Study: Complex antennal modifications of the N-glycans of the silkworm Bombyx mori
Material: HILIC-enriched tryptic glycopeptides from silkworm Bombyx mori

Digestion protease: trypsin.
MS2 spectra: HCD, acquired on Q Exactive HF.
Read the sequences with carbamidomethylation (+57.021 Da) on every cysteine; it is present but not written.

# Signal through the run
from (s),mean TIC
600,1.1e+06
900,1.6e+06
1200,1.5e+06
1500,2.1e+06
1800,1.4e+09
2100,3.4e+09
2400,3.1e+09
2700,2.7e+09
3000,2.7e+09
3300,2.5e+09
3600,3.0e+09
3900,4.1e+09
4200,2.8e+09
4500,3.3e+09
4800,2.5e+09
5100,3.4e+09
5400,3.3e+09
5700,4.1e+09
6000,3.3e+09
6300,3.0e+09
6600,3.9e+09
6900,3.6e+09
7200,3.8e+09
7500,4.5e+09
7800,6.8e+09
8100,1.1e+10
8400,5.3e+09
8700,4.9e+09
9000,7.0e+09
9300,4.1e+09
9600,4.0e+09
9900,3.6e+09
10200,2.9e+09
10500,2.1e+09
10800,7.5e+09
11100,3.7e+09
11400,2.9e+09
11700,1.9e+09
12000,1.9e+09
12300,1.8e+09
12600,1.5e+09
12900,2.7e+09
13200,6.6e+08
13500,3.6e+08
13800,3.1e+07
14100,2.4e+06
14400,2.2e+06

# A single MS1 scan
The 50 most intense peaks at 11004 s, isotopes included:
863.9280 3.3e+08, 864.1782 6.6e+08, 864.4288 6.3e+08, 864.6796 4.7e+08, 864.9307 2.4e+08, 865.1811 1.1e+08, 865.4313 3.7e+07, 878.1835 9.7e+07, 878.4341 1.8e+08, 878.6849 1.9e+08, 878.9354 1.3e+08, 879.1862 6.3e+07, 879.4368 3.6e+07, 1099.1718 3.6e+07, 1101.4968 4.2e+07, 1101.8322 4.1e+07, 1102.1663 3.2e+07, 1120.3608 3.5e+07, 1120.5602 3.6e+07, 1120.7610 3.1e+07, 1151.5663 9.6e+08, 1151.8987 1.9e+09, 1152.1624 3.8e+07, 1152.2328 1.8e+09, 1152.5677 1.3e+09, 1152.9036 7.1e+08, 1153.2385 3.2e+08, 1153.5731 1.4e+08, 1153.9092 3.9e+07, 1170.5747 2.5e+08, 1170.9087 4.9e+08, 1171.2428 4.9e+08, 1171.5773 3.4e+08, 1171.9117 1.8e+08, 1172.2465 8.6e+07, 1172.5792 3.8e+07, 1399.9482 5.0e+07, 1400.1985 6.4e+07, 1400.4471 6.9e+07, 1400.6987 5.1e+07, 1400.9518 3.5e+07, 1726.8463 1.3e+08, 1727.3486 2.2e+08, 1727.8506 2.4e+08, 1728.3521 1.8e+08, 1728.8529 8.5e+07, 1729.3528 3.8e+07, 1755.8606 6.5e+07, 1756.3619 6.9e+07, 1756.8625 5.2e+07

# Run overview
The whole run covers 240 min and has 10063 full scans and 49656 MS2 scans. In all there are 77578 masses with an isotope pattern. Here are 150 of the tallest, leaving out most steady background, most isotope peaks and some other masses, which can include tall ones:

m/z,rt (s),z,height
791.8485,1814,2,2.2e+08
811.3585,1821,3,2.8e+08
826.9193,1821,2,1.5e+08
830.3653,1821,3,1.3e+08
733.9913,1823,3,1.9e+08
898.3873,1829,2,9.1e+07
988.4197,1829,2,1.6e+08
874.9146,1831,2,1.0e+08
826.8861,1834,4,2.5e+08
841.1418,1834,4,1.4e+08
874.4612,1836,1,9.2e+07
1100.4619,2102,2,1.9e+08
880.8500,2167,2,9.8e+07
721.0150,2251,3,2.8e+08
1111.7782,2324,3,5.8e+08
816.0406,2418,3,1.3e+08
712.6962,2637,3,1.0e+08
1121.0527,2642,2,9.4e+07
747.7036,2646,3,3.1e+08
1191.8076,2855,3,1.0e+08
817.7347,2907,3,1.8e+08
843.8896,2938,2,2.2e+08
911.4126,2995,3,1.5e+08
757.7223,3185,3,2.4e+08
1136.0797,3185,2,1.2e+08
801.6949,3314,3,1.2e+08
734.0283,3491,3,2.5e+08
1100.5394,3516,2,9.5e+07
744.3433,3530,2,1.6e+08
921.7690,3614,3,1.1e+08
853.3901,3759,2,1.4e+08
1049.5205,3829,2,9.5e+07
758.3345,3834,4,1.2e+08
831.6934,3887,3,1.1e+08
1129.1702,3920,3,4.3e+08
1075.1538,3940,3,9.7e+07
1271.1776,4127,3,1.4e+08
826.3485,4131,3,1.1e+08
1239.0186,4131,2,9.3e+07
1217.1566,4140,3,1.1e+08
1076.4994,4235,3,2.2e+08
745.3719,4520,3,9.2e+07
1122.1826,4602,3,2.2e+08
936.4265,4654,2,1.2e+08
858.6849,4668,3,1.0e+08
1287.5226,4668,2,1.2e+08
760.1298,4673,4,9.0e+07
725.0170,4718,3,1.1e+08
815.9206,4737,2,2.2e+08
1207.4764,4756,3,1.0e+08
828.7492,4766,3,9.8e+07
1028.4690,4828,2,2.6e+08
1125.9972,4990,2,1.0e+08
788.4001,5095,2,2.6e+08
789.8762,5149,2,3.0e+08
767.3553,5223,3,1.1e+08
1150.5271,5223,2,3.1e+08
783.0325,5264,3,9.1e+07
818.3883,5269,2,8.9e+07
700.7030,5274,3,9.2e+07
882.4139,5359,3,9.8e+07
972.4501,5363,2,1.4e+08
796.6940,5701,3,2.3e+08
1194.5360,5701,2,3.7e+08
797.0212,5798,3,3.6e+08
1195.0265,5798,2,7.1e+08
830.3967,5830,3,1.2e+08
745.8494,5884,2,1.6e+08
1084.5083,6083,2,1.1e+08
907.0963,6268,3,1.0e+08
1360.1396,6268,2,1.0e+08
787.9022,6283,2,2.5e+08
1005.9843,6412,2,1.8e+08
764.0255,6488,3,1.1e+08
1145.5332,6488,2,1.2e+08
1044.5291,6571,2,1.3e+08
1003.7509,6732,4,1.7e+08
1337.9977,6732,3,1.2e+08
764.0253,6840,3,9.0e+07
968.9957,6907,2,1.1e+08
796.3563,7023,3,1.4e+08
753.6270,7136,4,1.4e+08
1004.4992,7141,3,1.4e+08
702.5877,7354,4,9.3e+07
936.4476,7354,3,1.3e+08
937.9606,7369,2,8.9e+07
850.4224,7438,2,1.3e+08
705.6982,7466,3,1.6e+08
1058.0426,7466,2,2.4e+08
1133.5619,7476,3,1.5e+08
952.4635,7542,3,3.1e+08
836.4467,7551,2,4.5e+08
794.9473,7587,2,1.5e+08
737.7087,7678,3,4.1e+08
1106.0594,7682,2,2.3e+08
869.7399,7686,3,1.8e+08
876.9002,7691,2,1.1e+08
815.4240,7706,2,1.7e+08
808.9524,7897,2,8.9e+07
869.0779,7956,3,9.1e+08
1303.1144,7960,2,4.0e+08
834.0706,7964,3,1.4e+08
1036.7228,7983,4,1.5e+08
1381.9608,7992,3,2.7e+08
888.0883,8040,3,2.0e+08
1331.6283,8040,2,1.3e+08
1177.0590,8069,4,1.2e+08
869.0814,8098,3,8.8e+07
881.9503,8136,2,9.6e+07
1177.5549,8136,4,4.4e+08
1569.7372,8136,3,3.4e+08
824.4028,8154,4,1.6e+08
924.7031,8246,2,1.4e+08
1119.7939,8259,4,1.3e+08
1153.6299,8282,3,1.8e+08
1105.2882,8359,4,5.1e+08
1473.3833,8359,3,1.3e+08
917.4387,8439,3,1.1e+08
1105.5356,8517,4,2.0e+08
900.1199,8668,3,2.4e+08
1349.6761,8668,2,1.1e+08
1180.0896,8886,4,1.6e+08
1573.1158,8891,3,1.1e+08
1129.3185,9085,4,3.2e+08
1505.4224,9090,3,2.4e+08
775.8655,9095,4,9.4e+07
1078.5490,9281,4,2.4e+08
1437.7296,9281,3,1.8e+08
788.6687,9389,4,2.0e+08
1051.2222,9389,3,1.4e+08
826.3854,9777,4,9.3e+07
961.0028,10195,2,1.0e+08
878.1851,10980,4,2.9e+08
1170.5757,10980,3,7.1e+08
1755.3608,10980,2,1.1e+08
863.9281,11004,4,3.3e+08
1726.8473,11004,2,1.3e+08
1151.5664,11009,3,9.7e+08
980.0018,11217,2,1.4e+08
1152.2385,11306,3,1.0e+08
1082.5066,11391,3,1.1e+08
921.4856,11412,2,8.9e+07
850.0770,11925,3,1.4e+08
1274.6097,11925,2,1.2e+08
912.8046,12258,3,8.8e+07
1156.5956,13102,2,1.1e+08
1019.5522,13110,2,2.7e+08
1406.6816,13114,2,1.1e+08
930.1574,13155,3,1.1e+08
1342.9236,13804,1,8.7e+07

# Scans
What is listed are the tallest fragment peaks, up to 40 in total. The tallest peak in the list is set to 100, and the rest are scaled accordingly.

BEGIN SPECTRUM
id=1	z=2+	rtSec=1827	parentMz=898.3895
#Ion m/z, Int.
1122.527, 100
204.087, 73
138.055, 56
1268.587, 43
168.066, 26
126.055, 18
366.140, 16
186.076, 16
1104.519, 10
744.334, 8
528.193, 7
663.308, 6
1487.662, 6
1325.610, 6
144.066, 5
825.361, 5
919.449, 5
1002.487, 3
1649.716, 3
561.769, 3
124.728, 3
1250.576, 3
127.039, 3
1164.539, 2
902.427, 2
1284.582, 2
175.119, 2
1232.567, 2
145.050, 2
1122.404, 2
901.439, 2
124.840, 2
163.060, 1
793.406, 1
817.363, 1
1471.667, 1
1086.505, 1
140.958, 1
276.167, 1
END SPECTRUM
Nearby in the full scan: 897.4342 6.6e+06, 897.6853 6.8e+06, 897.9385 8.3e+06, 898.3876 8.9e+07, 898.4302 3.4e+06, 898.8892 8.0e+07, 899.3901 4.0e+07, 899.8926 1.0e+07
Fragment annotation:
175.119  y1 +R
276.167  y2 +T
138.055  oxonium HexNAc fragment
144.066  oxonium HexNAc fragment
168.066  oxonium HexNAc-2H2O
186.076  oxonium HexNAc-H2O
204.087  oxonium HexNAc
366.140  oxonium HexHexNAc
528.193  oxonium Hex2HexNAc
561.769  Y1++
663.308  Y2++
744.334  Y3++
825.361  Y4++
919.449  Y0
1122.527  Y1
1268.587  Y1+Fuc
1325.610  Y2
1471.667  Y2+Fuc
1487.662  Y3
1649.716  Y4
Assignment: EAESN[+876.3223]LTR [probable]

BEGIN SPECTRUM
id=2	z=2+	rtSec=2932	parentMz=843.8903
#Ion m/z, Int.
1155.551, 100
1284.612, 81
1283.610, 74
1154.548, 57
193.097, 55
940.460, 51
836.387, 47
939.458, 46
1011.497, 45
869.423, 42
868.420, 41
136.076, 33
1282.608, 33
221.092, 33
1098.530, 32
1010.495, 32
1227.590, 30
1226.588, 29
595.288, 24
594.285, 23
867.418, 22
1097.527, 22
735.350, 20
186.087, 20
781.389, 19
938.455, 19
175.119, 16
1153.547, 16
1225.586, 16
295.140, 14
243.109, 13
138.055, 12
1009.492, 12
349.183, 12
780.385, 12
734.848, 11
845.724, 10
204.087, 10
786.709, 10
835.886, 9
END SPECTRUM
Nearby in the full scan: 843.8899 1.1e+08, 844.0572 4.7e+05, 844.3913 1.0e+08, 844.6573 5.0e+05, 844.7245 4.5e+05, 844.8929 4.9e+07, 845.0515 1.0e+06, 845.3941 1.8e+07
Fragment annotation:
175.119  y1 +R
349.183  y3 +SS
594.285  y6 +SSA
780.385  y8 +SV
867.418  y9 +S
938.455  y10 +A
1009.492  y11 +A
1153.547  y13 +GS
221.092  b2 +GY
193.097  a2
186.087  int(GAG)
243.109  int(GQG)
136.076  imm. Y
Assignment: GYGQGAGSAASSVSSASSR [secure]

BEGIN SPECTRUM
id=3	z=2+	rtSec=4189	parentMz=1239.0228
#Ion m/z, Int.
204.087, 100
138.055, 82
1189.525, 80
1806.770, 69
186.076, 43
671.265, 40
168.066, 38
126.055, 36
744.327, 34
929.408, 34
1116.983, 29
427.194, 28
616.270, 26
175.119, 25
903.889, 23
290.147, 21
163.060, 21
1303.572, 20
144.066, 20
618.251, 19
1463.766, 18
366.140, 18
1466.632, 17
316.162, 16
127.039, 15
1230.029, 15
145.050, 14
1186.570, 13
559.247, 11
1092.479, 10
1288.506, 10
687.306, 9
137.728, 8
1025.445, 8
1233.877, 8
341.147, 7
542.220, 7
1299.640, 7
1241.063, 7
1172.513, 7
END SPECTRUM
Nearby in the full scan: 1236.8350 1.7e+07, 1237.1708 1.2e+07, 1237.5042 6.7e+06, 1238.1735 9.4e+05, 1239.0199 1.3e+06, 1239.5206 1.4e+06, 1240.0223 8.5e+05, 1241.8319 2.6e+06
Fragment annotation:
175.119  y1 +R
290.147  y2 +D
559.247  y5 +GPD
616.270  y6 +G
687.306  y7 +A
744.327  y8 +G
929.408  y10 +GQ
1092.479  y11 +Y
1189.525  y12 +P
1303.572  y13 +N
1466.632  y14 +Y
1806.770  y18
903.889  y18++
1116.983  y23++
671.265  b7
1288.506  b13
542.220  y5-NH3
341.147  int(PGGE)
427.194  int(PSGGQ)
618.251  int(PGGEYN)
Assignment: EDPSGGQPGGEYNPYGQGAGGPDDR [secure]

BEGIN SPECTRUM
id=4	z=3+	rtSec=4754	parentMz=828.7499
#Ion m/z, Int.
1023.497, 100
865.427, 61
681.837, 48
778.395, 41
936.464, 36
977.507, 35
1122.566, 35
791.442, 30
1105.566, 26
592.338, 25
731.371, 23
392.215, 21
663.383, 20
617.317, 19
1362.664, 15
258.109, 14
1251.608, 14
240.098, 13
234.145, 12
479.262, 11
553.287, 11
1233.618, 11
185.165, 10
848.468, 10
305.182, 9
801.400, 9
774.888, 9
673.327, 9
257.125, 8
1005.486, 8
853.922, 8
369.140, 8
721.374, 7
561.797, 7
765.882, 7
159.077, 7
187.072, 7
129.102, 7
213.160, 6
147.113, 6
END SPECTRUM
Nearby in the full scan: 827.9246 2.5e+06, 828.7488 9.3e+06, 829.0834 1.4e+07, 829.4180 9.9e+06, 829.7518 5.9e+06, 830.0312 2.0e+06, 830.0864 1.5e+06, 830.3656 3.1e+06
Fragment annotation:
147.113  y1 +K
234.145  y2 +S
305.182  y3 +A
392.215  y4 +S
721.374  y7 +ESL
778.395  y8 +G
865.427  y9 +S
936.464  y10 +A
1023.497  y11 +S
1122.566  y12 +V
1251.608  y13 +E
213.160  b2 +IV
479.262  b4 +EH
663.383  b6 +LA
791.442  b7 +Q
848.468  b8 +G
977.507  b9 +E
1105.566  b10 +Q
553.287  b10++
1233.618  b11 +Q
617.317  b11++
1362.664  b12 +E
681.837  b12++
731.371  b13++ +V
774.888  b14++ +S
853.922  b16++ +AS
129.102  y1-H2O
1005.486  y11-H2O
673.327  b12-NH3++
765.882  b14-H2O++
801.400  b15-H2O++
185.165  a2
159.077  int(SA)
187.072  int(GE)
240.098  int(EQ-H2O)
257.125  int(QQ)
258.109  int(EQ)
Assignment: IVEHLAQGEQQEVSASGESLSASK [secure]

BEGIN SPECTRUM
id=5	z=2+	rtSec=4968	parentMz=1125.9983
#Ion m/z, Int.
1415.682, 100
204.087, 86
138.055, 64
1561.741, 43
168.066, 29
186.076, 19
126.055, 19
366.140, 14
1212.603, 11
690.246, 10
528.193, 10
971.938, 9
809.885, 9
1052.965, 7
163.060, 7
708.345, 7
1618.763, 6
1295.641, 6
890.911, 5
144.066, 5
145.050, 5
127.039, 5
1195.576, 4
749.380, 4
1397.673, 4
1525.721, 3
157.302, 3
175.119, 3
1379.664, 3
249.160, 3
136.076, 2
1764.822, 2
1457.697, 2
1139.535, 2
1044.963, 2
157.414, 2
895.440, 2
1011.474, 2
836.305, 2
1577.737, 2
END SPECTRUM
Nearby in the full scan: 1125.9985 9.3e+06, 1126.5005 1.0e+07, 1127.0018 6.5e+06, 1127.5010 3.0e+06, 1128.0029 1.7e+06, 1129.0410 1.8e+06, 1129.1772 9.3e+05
Fragment annotation: nothing assigned
Assignment: no confident match

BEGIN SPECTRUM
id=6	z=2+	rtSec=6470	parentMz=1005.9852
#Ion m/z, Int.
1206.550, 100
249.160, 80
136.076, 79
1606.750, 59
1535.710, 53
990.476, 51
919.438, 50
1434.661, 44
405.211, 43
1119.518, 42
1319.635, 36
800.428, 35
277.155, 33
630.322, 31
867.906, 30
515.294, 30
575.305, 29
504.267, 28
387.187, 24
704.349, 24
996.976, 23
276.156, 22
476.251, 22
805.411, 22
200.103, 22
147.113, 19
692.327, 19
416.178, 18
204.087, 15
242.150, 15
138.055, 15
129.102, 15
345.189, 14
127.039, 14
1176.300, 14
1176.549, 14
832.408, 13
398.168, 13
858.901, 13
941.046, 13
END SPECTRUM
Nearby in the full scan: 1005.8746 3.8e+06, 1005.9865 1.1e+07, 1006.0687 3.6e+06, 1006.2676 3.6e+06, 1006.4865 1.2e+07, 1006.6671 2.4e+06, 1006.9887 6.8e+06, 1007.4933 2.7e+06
Fragment annotation:
147.113  y1 +K
276.156  y2 +E
504.267  y4 +VE
575.305  y5 +A
704.349  y6 +E
832.408  y7 +Q
919.438  y8 +S
990.476  y9 +A
1119.518  y10 +E
1206.550  y11 +S
1319.635  y12 +L
1434.661  y13 +D
1535.710  y14 +T
867.906  y16++ +QA
277.155  b2 +YI
405.211  b3 +Q
476.251  b4 +A
692.327  b6 +TD
805.411  b7 +L
1606.750  b15
129.102  y1-H2O
387.187  y3-H2O
858.901  y16-H2O++
249.160  a2
996.976  precursor-H2O++
200.103  int(QA)
242.150  int(IQ)
416.178  int(QATD)
136.076  imm. Y
Assignment: YIQATDLSEASQEAVEEK [secure]

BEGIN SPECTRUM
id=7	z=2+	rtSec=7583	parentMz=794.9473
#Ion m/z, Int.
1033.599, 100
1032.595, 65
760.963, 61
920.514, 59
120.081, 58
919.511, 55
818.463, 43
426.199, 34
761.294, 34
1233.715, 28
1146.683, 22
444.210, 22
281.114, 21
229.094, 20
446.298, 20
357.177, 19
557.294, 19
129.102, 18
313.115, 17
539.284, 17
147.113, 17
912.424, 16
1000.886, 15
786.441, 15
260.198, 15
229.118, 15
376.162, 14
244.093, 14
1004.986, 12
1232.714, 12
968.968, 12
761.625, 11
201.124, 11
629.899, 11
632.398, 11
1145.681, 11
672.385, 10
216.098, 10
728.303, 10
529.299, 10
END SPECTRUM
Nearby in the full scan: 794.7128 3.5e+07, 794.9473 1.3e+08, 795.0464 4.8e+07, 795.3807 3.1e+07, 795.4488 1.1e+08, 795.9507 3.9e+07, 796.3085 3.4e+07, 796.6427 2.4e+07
Fragment annotation:
147.113  y1 +K
260.198  y2 +I
446.298  y4 +SV
632.398  y6 +SV
818.463  y8 +GE
919.511  y9 +T
1032.595  y10 +L
1145.681  y11 +I
1232.714  y12 +S
229.118  b2 +ID
357.177  b3 +Q
444.210  b4 +S
557.294  b5 +I
129.102  y1-H2O
426.199  b4-H2O
539.284  b5-H2O
201.124  a2
529.299  a5
216.098  int(QS)
244.093  int(DQ)
920.514  y9 M+1
Assignment: IDQSILTGESVSVIK [secure]

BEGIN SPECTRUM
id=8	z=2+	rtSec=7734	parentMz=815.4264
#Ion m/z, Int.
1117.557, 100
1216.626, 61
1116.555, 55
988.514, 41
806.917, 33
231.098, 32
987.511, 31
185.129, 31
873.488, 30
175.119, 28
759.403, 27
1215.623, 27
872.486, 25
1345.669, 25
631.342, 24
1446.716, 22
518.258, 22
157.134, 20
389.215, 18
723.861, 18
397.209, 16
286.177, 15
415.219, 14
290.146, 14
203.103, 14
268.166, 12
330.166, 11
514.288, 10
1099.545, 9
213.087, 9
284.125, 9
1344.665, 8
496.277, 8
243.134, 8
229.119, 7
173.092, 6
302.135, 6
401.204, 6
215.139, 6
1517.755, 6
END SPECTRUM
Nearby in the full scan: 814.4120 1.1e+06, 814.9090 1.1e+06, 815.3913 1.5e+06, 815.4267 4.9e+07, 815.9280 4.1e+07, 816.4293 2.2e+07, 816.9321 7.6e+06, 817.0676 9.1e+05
Fragment annotation:
175.119  y1 +R
290.146  y2 +D
389.215  y3 +V
518.258  y4 +E
631.342  y5 +L
759.403  y6 +Q
872.486  y7 +L
987.511  y8 +D
1116.555  y9 +E
1215.623  y10 +V
1344.665  y11 +E
185.129  b2 +LA
286.177  b3 +T
415.219  b4 +E
514.288  b5 +V
268.166  b3-H2O
397.209  b4-H2O
496.277  b5-H2O
157.134  a2
173.092  int(AT)
203.103  int(TE-CO)
213.087  int(TE-H2O)
215.139  int(LE-CO)
229.119  int(EV)
231.098  int(TE)
243.134  int(LE)
284.125  int(ATE-H2O)
302.135  int(ATE)
330.166  int(TEV)
401.204  int(ATEV)
Assignment: LATEVEDLQLEVDR [secure]

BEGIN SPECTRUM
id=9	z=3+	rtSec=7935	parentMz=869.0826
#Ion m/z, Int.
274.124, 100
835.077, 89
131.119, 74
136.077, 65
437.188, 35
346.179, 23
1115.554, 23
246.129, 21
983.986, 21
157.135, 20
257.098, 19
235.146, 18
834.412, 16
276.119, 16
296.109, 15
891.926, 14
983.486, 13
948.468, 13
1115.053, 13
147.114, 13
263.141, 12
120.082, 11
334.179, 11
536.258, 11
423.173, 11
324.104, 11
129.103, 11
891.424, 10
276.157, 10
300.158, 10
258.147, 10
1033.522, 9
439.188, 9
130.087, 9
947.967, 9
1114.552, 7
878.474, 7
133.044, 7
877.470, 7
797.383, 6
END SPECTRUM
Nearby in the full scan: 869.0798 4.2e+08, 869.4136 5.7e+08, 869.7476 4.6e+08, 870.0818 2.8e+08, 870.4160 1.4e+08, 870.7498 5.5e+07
Fragment annotation:
147.114  y1 +K
276.157  y2 +E
877.470  y9
274.124  b2 +LC
437.188  b3 +Y
536.258  b4 +V
129.103  y1-H2O
130.087  y1-NH3
258.147  y2-H2O
246.129  a2
276.119  int(STS)
300.158  int(ALD)
334.179  int(YVA)
423.173  int(CYV)
120.082  imm. F
133.044  imm. C(cam)
136.077  imm. Y
878.474  y9 M+1
Assignment: LCYVALDFEQEMQTAAASTSLEK [probable]

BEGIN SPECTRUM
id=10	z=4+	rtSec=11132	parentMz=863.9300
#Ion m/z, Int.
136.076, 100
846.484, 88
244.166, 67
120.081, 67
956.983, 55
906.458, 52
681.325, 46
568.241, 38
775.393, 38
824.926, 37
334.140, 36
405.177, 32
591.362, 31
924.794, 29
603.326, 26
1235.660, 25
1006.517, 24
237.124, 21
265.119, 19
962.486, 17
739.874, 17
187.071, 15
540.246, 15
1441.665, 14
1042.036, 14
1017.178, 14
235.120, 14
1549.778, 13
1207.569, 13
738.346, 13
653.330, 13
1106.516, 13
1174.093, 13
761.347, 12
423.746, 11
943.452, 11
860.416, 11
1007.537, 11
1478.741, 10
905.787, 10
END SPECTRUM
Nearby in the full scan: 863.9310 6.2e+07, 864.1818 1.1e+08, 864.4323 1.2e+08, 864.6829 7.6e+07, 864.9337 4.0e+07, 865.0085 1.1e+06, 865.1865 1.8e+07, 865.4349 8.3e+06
Fragment annotation:
244.166  y2 +PK
591.362  y5 +PHI
846.484  y8 +PSA
423.746  y8++
1235.660  y12
1478.741  y14 +NE
739.874  y14++
1549.778  y15 +A
775.393  y15++
824.926  y16++ +V
906.458  y17++ +Y
956.983  y18++ +T
1006.517  y19++ +V
1042.036  y20++ +A
1174.093  y22++ +TY
905.787  y26+++
924.794  y27+++ +G
962.486  y28+++ +I
187.071  b2 +GE
334.140  b3 +F
405.177  b4 +A
568.241  b5 +Y
681.325  b6 +I
738.346  b7 +G
1106.516  b11
1207.569  b12 +T
1441.665  b14 +YA
540.246  a5
653.330  a6
235.120  int(PH)
237.124  int(TY-CO)
265.119  int(TY)
603.326  int(PSAPHI)
120.081  imm. F
136.076  imm. Y
Assignment: GEFAYIGPDGVTYAVTYVANEGGFQPSAPHIPK [secure]

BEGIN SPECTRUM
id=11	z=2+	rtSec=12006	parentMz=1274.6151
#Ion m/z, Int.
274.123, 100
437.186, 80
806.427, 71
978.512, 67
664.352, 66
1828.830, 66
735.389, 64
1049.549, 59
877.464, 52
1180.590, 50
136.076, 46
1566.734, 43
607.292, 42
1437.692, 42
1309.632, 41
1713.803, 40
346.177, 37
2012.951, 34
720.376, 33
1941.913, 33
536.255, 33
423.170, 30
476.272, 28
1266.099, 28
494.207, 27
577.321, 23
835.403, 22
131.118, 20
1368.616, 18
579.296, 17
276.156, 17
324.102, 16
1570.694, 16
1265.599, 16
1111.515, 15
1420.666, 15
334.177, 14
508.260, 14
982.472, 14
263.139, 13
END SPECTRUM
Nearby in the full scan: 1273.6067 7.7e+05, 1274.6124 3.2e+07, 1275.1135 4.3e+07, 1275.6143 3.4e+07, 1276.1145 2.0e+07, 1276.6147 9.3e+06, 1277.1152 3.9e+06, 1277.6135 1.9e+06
Fragment annotation:
276.156  y2 +EK
476.272  y4 +SL
577.321  y5 +T
664.352  y6 +S
735.389  y7 +A
806.427  y8 +A
877.464  y9 +A
978.512  y10 +T
1049.549  y11 +A
1180.590  y12 +M
1309.632  y13 +E
1437.692  y14 +Q
1566.734  y15 +E
1713.803  y16 +F
1828.830  y17 +D
1941.913  y18 +L
2012.951  y19 +A
274.123  b2 +LC
437.186  b3 +Y
536.255  b4 +V
607.292  b5 +A
720.376  b6 +L
835.403  b7 +D
982.472  b8 +F
1111.515  b9 +E
1368.616  b11 +QE
1570.694  b13 +MA
1420.666  y14-NH3
508.260  a4
579.296  a5
1265.599  precursor-H2O++
1266.099  precursor-NH3++
263.139  int(YV)
324.102  int(CY)
334.177  int(YVA)
423.170  int(CYV)
494.207  int(CYVA)
136.076  imm. Y
Assignment: LCYVALDFEQEMATAAASTSLEK [secure]

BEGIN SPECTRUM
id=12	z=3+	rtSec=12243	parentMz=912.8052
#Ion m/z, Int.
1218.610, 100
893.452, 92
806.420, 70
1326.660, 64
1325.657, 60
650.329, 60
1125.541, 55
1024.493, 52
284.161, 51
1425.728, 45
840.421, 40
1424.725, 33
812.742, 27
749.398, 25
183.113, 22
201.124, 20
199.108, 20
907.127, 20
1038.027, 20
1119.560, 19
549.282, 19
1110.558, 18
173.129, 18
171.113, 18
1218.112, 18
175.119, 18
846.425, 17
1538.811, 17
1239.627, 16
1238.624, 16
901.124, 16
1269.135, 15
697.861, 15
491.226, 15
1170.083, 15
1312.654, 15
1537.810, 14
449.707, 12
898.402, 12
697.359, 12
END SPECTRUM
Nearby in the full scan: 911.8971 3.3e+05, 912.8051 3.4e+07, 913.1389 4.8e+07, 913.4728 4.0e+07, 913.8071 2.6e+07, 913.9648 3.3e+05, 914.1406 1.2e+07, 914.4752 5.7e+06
Fragment annotation:
175.119  y1 +R
549.282  y4 +TCL
650.329  y5 +T
749.398  y6 +V
806.420  y7 +G
893.452  y8 +S
1024.493  y9 +M
1125.541  y10 +T
1238.624  y11 +L
1325.657  y12 +S
1424.725  y13 +V
1537.810  y14 +L
1218.112  y22++
201.124  b2 +LS
1312.654  b12
183.113  b2-H2O
284.161  b3-H2O
697.359  b13-H2O++
173.129  a2
907.127  precursor-NH3+++
171.113  int(TP-CO)
199.108  int(TP)
697.861  b13-H2O++ M+1
1239.627  y11 M+1
1326.660  y12 M+1
1425.728  y13 M+1
1538.811  y14 M+1
Assignment: LSTPTYGDLNHLVSLTMSGVTTCLR [secure]

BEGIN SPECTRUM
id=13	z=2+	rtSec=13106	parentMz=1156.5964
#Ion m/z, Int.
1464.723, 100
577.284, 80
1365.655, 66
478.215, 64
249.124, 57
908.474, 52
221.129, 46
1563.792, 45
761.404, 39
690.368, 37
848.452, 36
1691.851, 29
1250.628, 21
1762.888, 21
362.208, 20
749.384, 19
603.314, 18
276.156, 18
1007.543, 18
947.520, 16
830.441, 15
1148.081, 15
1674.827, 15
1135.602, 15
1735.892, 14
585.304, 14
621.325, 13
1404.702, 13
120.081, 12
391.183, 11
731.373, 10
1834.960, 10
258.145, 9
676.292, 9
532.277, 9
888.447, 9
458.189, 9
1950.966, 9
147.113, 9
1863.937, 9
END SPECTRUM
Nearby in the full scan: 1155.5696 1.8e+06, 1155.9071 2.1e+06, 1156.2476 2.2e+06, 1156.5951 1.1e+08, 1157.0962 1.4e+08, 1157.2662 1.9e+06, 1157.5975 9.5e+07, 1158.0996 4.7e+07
Fragment annotation:
147.113  y1 +K
276.156  y2 +E
391.183  y3 +D
478.215  y4 +S
577.284  y5 +V
690.368  y6 +I
761.404  y7 +A
908.474  y8 +F
1007.543  y9 +V
1135.602  y10 +Q
1250.628  y11 +D
1365.655  y12 +D
1464.723  y13 +V
1563.792  y14 +V
1691.851  y15 +Q
1762.888  y16 +A
1863.937  y17 +T
1950.966  y18 +S
249.124  b2 +TF
362.208  b3 +L
621.325  b6 +STA
749.384  b7 +Q
848.452  b8 +V
947.520  b9 +V
1404.702  b13
1735.892  b16 +FAI
1834.960  b17 +V
258.145  y2-H2O
1674.827  y15-NH3
532.277  b5-H2O
603.314  b6-H2O
731.373  b7-H2O
830.441  b8-H2O
221.129  a2
1148.081  precursor-NH3++
458.189  int(VDDQ)
120.081  imm. F
Assignment: TFLSTAQVVDDQVFAIVSDEK [secure]

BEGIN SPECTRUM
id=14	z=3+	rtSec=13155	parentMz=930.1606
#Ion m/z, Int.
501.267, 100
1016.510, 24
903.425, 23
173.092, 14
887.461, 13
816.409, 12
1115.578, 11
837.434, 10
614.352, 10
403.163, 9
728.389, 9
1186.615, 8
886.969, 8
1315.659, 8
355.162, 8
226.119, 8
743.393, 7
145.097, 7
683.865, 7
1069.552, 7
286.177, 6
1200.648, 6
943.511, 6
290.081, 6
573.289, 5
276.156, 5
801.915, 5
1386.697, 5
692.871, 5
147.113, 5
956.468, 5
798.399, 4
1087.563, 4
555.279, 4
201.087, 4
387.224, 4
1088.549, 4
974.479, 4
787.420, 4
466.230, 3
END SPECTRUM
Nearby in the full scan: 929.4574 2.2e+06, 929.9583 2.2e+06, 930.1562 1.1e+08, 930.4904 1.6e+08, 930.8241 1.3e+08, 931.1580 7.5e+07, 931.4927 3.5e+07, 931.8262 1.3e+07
Fragment annotation:
147.113  y1 +K
276.156  y2 +E
501.267  y4 +PQ
614.352  y5 +I
743.393  y6 +E
903.425  y7 +C
1016.510  y8 +I
1115.578  y9 +V
1186.615  y10 +A
1315.659  y11 +E
1386.697  y12 +A
173.092  b2 +TA
286.177  b3 +L
387.224  b4 +T
573.289  b6 +DA
816.409  b9 +SGV
974.479  b11 +AS
1087.563  b12 +L
1200.648  b13 +L
555.279  b6-H2O
798.399  b9-H2O
956.468  b11-H2O
1069.552  b12-H2O
145.097  a2
201.087  int(AE)
226.119  int(PQ)
290.081  int(CE)
355.162  int(PQE)
403.163  int(ICE)
Assignment: TALTDASGVASLLTTAEAVICEIPQEK [secure]

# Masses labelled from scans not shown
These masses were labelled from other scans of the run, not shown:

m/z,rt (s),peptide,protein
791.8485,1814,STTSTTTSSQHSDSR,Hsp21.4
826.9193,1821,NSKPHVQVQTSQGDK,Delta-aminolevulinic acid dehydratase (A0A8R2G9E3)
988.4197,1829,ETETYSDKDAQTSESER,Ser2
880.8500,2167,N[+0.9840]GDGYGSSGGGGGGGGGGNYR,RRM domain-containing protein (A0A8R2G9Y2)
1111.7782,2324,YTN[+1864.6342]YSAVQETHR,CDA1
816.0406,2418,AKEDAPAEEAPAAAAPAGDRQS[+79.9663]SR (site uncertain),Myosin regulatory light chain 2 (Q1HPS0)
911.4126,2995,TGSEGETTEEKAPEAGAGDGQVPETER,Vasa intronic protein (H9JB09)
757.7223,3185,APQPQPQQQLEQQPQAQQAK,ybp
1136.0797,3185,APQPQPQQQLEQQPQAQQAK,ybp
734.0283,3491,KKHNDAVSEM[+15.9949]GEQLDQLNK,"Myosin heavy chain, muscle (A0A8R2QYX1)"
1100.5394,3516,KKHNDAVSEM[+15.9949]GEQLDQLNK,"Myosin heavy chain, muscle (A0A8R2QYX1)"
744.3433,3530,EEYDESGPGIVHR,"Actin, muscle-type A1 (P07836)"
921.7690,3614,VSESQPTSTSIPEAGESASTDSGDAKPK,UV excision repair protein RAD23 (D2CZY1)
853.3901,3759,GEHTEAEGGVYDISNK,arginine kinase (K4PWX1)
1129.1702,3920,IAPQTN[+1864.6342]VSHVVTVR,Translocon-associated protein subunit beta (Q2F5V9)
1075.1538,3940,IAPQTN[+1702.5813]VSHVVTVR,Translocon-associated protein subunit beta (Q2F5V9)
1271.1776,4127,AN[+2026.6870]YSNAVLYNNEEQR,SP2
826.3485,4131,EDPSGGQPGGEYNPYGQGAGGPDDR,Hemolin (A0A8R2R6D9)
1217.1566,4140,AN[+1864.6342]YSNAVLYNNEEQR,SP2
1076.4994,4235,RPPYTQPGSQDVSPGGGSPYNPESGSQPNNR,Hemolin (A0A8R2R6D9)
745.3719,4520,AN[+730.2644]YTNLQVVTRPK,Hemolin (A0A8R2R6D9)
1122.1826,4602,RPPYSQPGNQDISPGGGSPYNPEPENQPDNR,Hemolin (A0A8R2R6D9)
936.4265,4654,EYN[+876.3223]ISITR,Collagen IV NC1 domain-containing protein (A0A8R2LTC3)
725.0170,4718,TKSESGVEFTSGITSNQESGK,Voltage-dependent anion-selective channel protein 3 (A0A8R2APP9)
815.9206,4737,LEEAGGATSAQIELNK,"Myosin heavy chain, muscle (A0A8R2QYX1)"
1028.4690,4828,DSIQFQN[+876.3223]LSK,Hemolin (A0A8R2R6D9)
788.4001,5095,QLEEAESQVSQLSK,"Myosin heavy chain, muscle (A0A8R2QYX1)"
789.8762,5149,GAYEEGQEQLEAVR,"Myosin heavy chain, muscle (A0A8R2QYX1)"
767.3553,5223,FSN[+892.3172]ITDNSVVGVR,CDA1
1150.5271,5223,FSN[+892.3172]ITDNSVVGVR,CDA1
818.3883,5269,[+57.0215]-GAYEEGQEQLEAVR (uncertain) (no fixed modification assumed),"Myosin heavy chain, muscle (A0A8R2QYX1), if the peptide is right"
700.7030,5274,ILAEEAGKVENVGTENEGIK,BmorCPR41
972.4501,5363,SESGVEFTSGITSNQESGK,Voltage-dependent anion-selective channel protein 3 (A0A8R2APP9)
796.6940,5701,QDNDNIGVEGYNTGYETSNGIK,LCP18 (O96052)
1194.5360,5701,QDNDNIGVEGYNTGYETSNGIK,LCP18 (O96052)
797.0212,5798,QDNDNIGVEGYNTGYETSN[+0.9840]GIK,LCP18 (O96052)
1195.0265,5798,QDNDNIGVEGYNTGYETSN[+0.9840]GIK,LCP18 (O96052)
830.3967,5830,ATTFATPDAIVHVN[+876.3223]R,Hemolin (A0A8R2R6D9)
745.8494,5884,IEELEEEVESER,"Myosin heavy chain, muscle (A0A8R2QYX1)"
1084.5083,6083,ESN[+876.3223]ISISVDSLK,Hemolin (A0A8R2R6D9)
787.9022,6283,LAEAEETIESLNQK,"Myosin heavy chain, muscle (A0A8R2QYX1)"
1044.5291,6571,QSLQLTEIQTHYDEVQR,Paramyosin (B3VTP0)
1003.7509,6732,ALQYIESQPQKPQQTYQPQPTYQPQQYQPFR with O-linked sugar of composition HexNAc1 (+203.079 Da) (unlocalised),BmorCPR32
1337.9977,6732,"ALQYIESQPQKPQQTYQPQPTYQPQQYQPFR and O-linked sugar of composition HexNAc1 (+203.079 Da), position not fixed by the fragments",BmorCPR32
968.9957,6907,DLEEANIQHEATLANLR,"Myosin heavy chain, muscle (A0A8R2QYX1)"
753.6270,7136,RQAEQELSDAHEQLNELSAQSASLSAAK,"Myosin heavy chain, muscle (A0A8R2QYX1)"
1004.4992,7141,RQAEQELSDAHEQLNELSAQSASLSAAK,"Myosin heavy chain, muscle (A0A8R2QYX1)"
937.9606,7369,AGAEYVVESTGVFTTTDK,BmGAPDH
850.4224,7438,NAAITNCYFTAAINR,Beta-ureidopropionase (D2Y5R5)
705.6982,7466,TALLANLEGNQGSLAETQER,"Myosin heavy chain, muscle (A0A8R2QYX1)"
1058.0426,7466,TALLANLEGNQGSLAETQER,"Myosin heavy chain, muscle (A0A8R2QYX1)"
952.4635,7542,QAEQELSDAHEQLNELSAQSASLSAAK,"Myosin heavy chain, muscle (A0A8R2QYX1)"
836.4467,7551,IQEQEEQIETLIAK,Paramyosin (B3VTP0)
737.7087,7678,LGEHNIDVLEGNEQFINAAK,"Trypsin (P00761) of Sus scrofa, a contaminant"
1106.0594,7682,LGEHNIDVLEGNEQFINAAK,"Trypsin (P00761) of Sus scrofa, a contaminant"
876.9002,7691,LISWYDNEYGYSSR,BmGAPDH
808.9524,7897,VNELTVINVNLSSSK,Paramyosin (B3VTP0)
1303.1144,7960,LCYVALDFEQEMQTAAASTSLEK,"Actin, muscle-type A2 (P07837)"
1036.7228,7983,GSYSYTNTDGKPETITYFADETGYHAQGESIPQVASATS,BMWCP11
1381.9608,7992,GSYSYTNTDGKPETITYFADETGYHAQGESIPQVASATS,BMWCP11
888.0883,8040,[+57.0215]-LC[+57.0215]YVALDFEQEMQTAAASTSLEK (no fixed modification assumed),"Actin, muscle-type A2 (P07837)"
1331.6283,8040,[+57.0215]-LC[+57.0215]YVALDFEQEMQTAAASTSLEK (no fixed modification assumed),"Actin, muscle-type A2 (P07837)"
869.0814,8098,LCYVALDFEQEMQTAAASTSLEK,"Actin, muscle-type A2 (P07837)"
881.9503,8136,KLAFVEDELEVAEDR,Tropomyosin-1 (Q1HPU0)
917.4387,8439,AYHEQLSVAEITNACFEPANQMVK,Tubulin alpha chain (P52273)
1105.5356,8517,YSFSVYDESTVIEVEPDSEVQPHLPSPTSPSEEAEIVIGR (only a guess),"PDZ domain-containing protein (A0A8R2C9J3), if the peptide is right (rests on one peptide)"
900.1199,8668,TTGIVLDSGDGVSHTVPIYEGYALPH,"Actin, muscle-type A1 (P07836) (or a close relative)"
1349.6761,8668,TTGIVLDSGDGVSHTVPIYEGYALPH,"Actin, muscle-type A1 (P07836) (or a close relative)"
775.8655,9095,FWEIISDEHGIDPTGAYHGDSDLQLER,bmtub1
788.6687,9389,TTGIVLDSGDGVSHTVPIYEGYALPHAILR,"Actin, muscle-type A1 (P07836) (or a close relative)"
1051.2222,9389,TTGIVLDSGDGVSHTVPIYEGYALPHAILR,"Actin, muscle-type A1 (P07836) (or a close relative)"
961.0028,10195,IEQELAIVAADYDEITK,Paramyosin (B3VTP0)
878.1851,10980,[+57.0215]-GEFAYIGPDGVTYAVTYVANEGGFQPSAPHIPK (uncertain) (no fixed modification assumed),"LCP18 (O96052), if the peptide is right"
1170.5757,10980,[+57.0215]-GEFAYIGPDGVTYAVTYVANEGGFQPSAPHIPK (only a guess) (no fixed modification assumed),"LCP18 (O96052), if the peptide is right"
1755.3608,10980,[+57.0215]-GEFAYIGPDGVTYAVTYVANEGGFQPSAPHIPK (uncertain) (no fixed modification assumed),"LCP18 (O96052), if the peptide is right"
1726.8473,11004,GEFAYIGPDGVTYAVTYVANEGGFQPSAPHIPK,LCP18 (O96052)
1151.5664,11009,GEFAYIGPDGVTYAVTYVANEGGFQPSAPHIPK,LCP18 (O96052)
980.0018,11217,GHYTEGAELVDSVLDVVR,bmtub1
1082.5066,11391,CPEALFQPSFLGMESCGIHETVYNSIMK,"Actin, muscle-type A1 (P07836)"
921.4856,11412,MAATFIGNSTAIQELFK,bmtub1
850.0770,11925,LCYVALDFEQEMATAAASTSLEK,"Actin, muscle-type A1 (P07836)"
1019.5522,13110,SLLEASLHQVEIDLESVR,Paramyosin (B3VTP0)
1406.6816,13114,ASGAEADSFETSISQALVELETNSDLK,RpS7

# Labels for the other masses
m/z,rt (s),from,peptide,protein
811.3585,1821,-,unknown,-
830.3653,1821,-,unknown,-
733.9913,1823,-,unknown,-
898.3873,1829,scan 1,EAESN[+876.3223]LTR,Secreted protein acidic and rich in cysteine (Q1HPY3)
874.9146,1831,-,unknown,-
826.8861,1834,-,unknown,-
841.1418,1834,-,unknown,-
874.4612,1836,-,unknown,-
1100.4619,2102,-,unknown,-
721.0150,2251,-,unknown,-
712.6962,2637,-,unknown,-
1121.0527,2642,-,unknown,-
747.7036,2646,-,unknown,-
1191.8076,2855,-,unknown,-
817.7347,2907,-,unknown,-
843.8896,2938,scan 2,GYGQGAGSAASSVSSASSR,FIBH
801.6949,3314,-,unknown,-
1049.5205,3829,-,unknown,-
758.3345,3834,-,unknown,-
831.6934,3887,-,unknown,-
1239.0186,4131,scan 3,EDPSGGQPGGEYNPYGQGAGGPDDR,Hemolin (A0A8R2R6D9)
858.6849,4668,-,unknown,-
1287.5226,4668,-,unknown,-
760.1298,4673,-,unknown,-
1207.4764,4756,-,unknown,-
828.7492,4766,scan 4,IVEHLAQGEQQEVSASGESLSASK,Exuperantia (Q2F6A0)
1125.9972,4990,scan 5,unknown,-
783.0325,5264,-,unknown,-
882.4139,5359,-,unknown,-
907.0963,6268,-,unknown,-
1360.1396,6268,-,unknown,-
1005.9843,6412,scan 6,YIQATDLSEASQEAVEEK,Actin-depolymerizing factor 1 (Q1HPP5)
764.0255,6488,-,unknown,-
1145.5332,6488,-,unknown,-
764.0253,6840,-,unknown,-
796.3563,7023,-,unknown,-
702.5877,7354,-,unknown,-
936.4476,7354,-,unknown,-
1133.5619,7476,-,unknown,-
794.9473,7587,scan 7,IDQSILTGESVSVIK,Calcium-transporting ATPase (C7AQP4)
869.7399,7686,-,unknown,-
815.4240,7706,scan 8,LATEVEDLQLEVDR,"Myosin heavy chain, muscle (A0A8R2QYX1)"
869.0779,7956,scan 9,LCYVALDFEQEMQTAAASTSLEK,"Actin, muscle-type A2 (P07837)"
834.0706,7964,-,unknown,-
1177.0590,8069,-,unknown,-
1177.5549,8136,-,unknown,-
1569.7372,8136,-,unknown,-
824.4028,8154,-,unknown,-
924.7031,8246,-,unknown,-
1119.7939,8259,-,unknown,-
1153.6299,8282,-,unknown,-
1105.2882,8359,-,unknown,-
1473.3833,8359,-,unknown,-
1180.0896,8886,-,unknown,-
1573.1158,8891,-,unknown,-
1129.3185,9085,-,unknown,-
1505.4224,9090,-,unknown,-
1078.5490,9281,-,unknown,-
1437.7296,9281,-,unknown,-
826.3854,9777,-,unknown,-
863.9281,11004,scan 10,GEFAYIGPDGVTYAVTYVANEGGFQPSAPHIPK,LCP18 (O96052)
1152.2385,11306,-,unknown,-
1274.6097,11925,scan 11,LCYVALDFEQEMATAAASTSLEK,"Actin, muscle-type A1 (P07836)"
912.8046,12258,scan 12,LSTPTYGDLNHLVSLTMSGVTTCLR,bmtub1
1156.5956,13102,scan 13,TFLSTAQVVDDQVFAIVSDEK,PDI
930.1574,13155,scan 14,TALTDASGVASLLTTAEAVICEIPQEK,Heat shock protein 60 (A0A8R2AFV9)
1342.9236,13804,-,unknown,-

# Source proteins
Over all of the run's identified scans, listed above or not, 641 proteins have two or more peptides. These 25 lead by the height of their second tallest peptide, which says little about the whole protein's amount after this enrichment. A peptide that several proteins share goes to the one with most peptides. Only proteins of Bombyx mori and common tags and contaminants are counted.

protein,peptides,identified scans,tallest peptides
"LCP18 (692371, O96052)",17,542,9.7e+08 7.1e+08 4.3e+07
"Chitin deacetylase 1 (CDA1, H9J9M0)",13,113,5.8e+08 3.1e+08 3.7e+07
"Myosin heavy chain, muscle (A0A8R2QYX1)",94,722,3.1e+08 3.0e+08 2.9e+08
"Paramyosin (100174848, B3VTP0)",43,580,4.5e+08 2.7e+08 1.3e+08
Hemolin (A0A8R2R6D9),53,407,2.6e+08 2.2e+08 2.2e+08
"Actin, muscle-type A1 (P07836)",46,620,2.4e+08 2.0e+08 1.6e+08
Tubulin alpha chain (P52273),20,212,1.4e+08 1.1e+08 8.4e+07
"Voltage-dependent anion-selective channel protein 3 (101739703, A0A8R2APP9)",7,91,1.4e+08 1.1e+08 3.8e+07
"Tubulin beta chain (bmtub1, Q8T8B3)",24,235,1.4e+08 9.4e+07 8.9e+07
"Glyceraldehyde-3-phosphate dehydrogenase (BmGAPDH, Q1EPM0)",16,405,1.1e+08 8.9e+07 6.9e+07
"Actin, muscle-type A2 (P07837)",16,507,9.1e+08 8.3e+07 8.1e+07
Myosin regulatory light chain 2 (Q1HPS0),12,94,1.3e+08 7.5e+07 6.1e+07
"glutathione transferase (692631, Q7Z1E3)",10,82,8.5e+07 7.3e+07 7.0e+07
LIM zinc-binding domain-containing protein (A0A8R1WIG1),12,129,7.9e+07 7.1e+07 5.2e+07
"Uncharacterized protein (100216499, B7U2V3)",5,34,8.3e+07 7.0e+07 2.7e+07
"Calreticulin (crt, Q7Z1E6)",8,29,7.2e+07 6.7e+07 1.4e+07
"Delta-aminolevulinic acid dehydratase (692373, A0A8R2G9E3)",9,98,1.5e+08 6.0e+07 1.9e+07
"Heat shock protein 60 (101741707, A0A8R2AFV9)",11,41,1.1e+08 5.9e+07 1.2e+07
Tropomyosin-1 (Q1HPU0),10,41,9.6e+07 5.9e+07 2.4e+07
"Translocon-associated protein subunit beta (732862, Q2F5V9)",4,73,4.3e+08 5.5e+07 2.5e+07
Tropomyosin-2 (Q1HPQ0),9,36,5.8e+07 5.5e+07 4.1e+07
Protein sleepless (A0A8R1WQX7),4,24,5.4e+07 5.2e+07 8.3e+06
"Cuticle protein (BMWCP11, Q1XGY6)",21,280,5.6e+08 5.1e+07 4.2e+07
"Trypsin (P00761, Sus scrofa), a common contaminant",11,57,4.1e+08 5.1e+07 4.8e+07
"Heat shock protein hsp21.4 (Hsp21.4, Q5R1P5)",3,12,2.2e+08 5.1e+07 0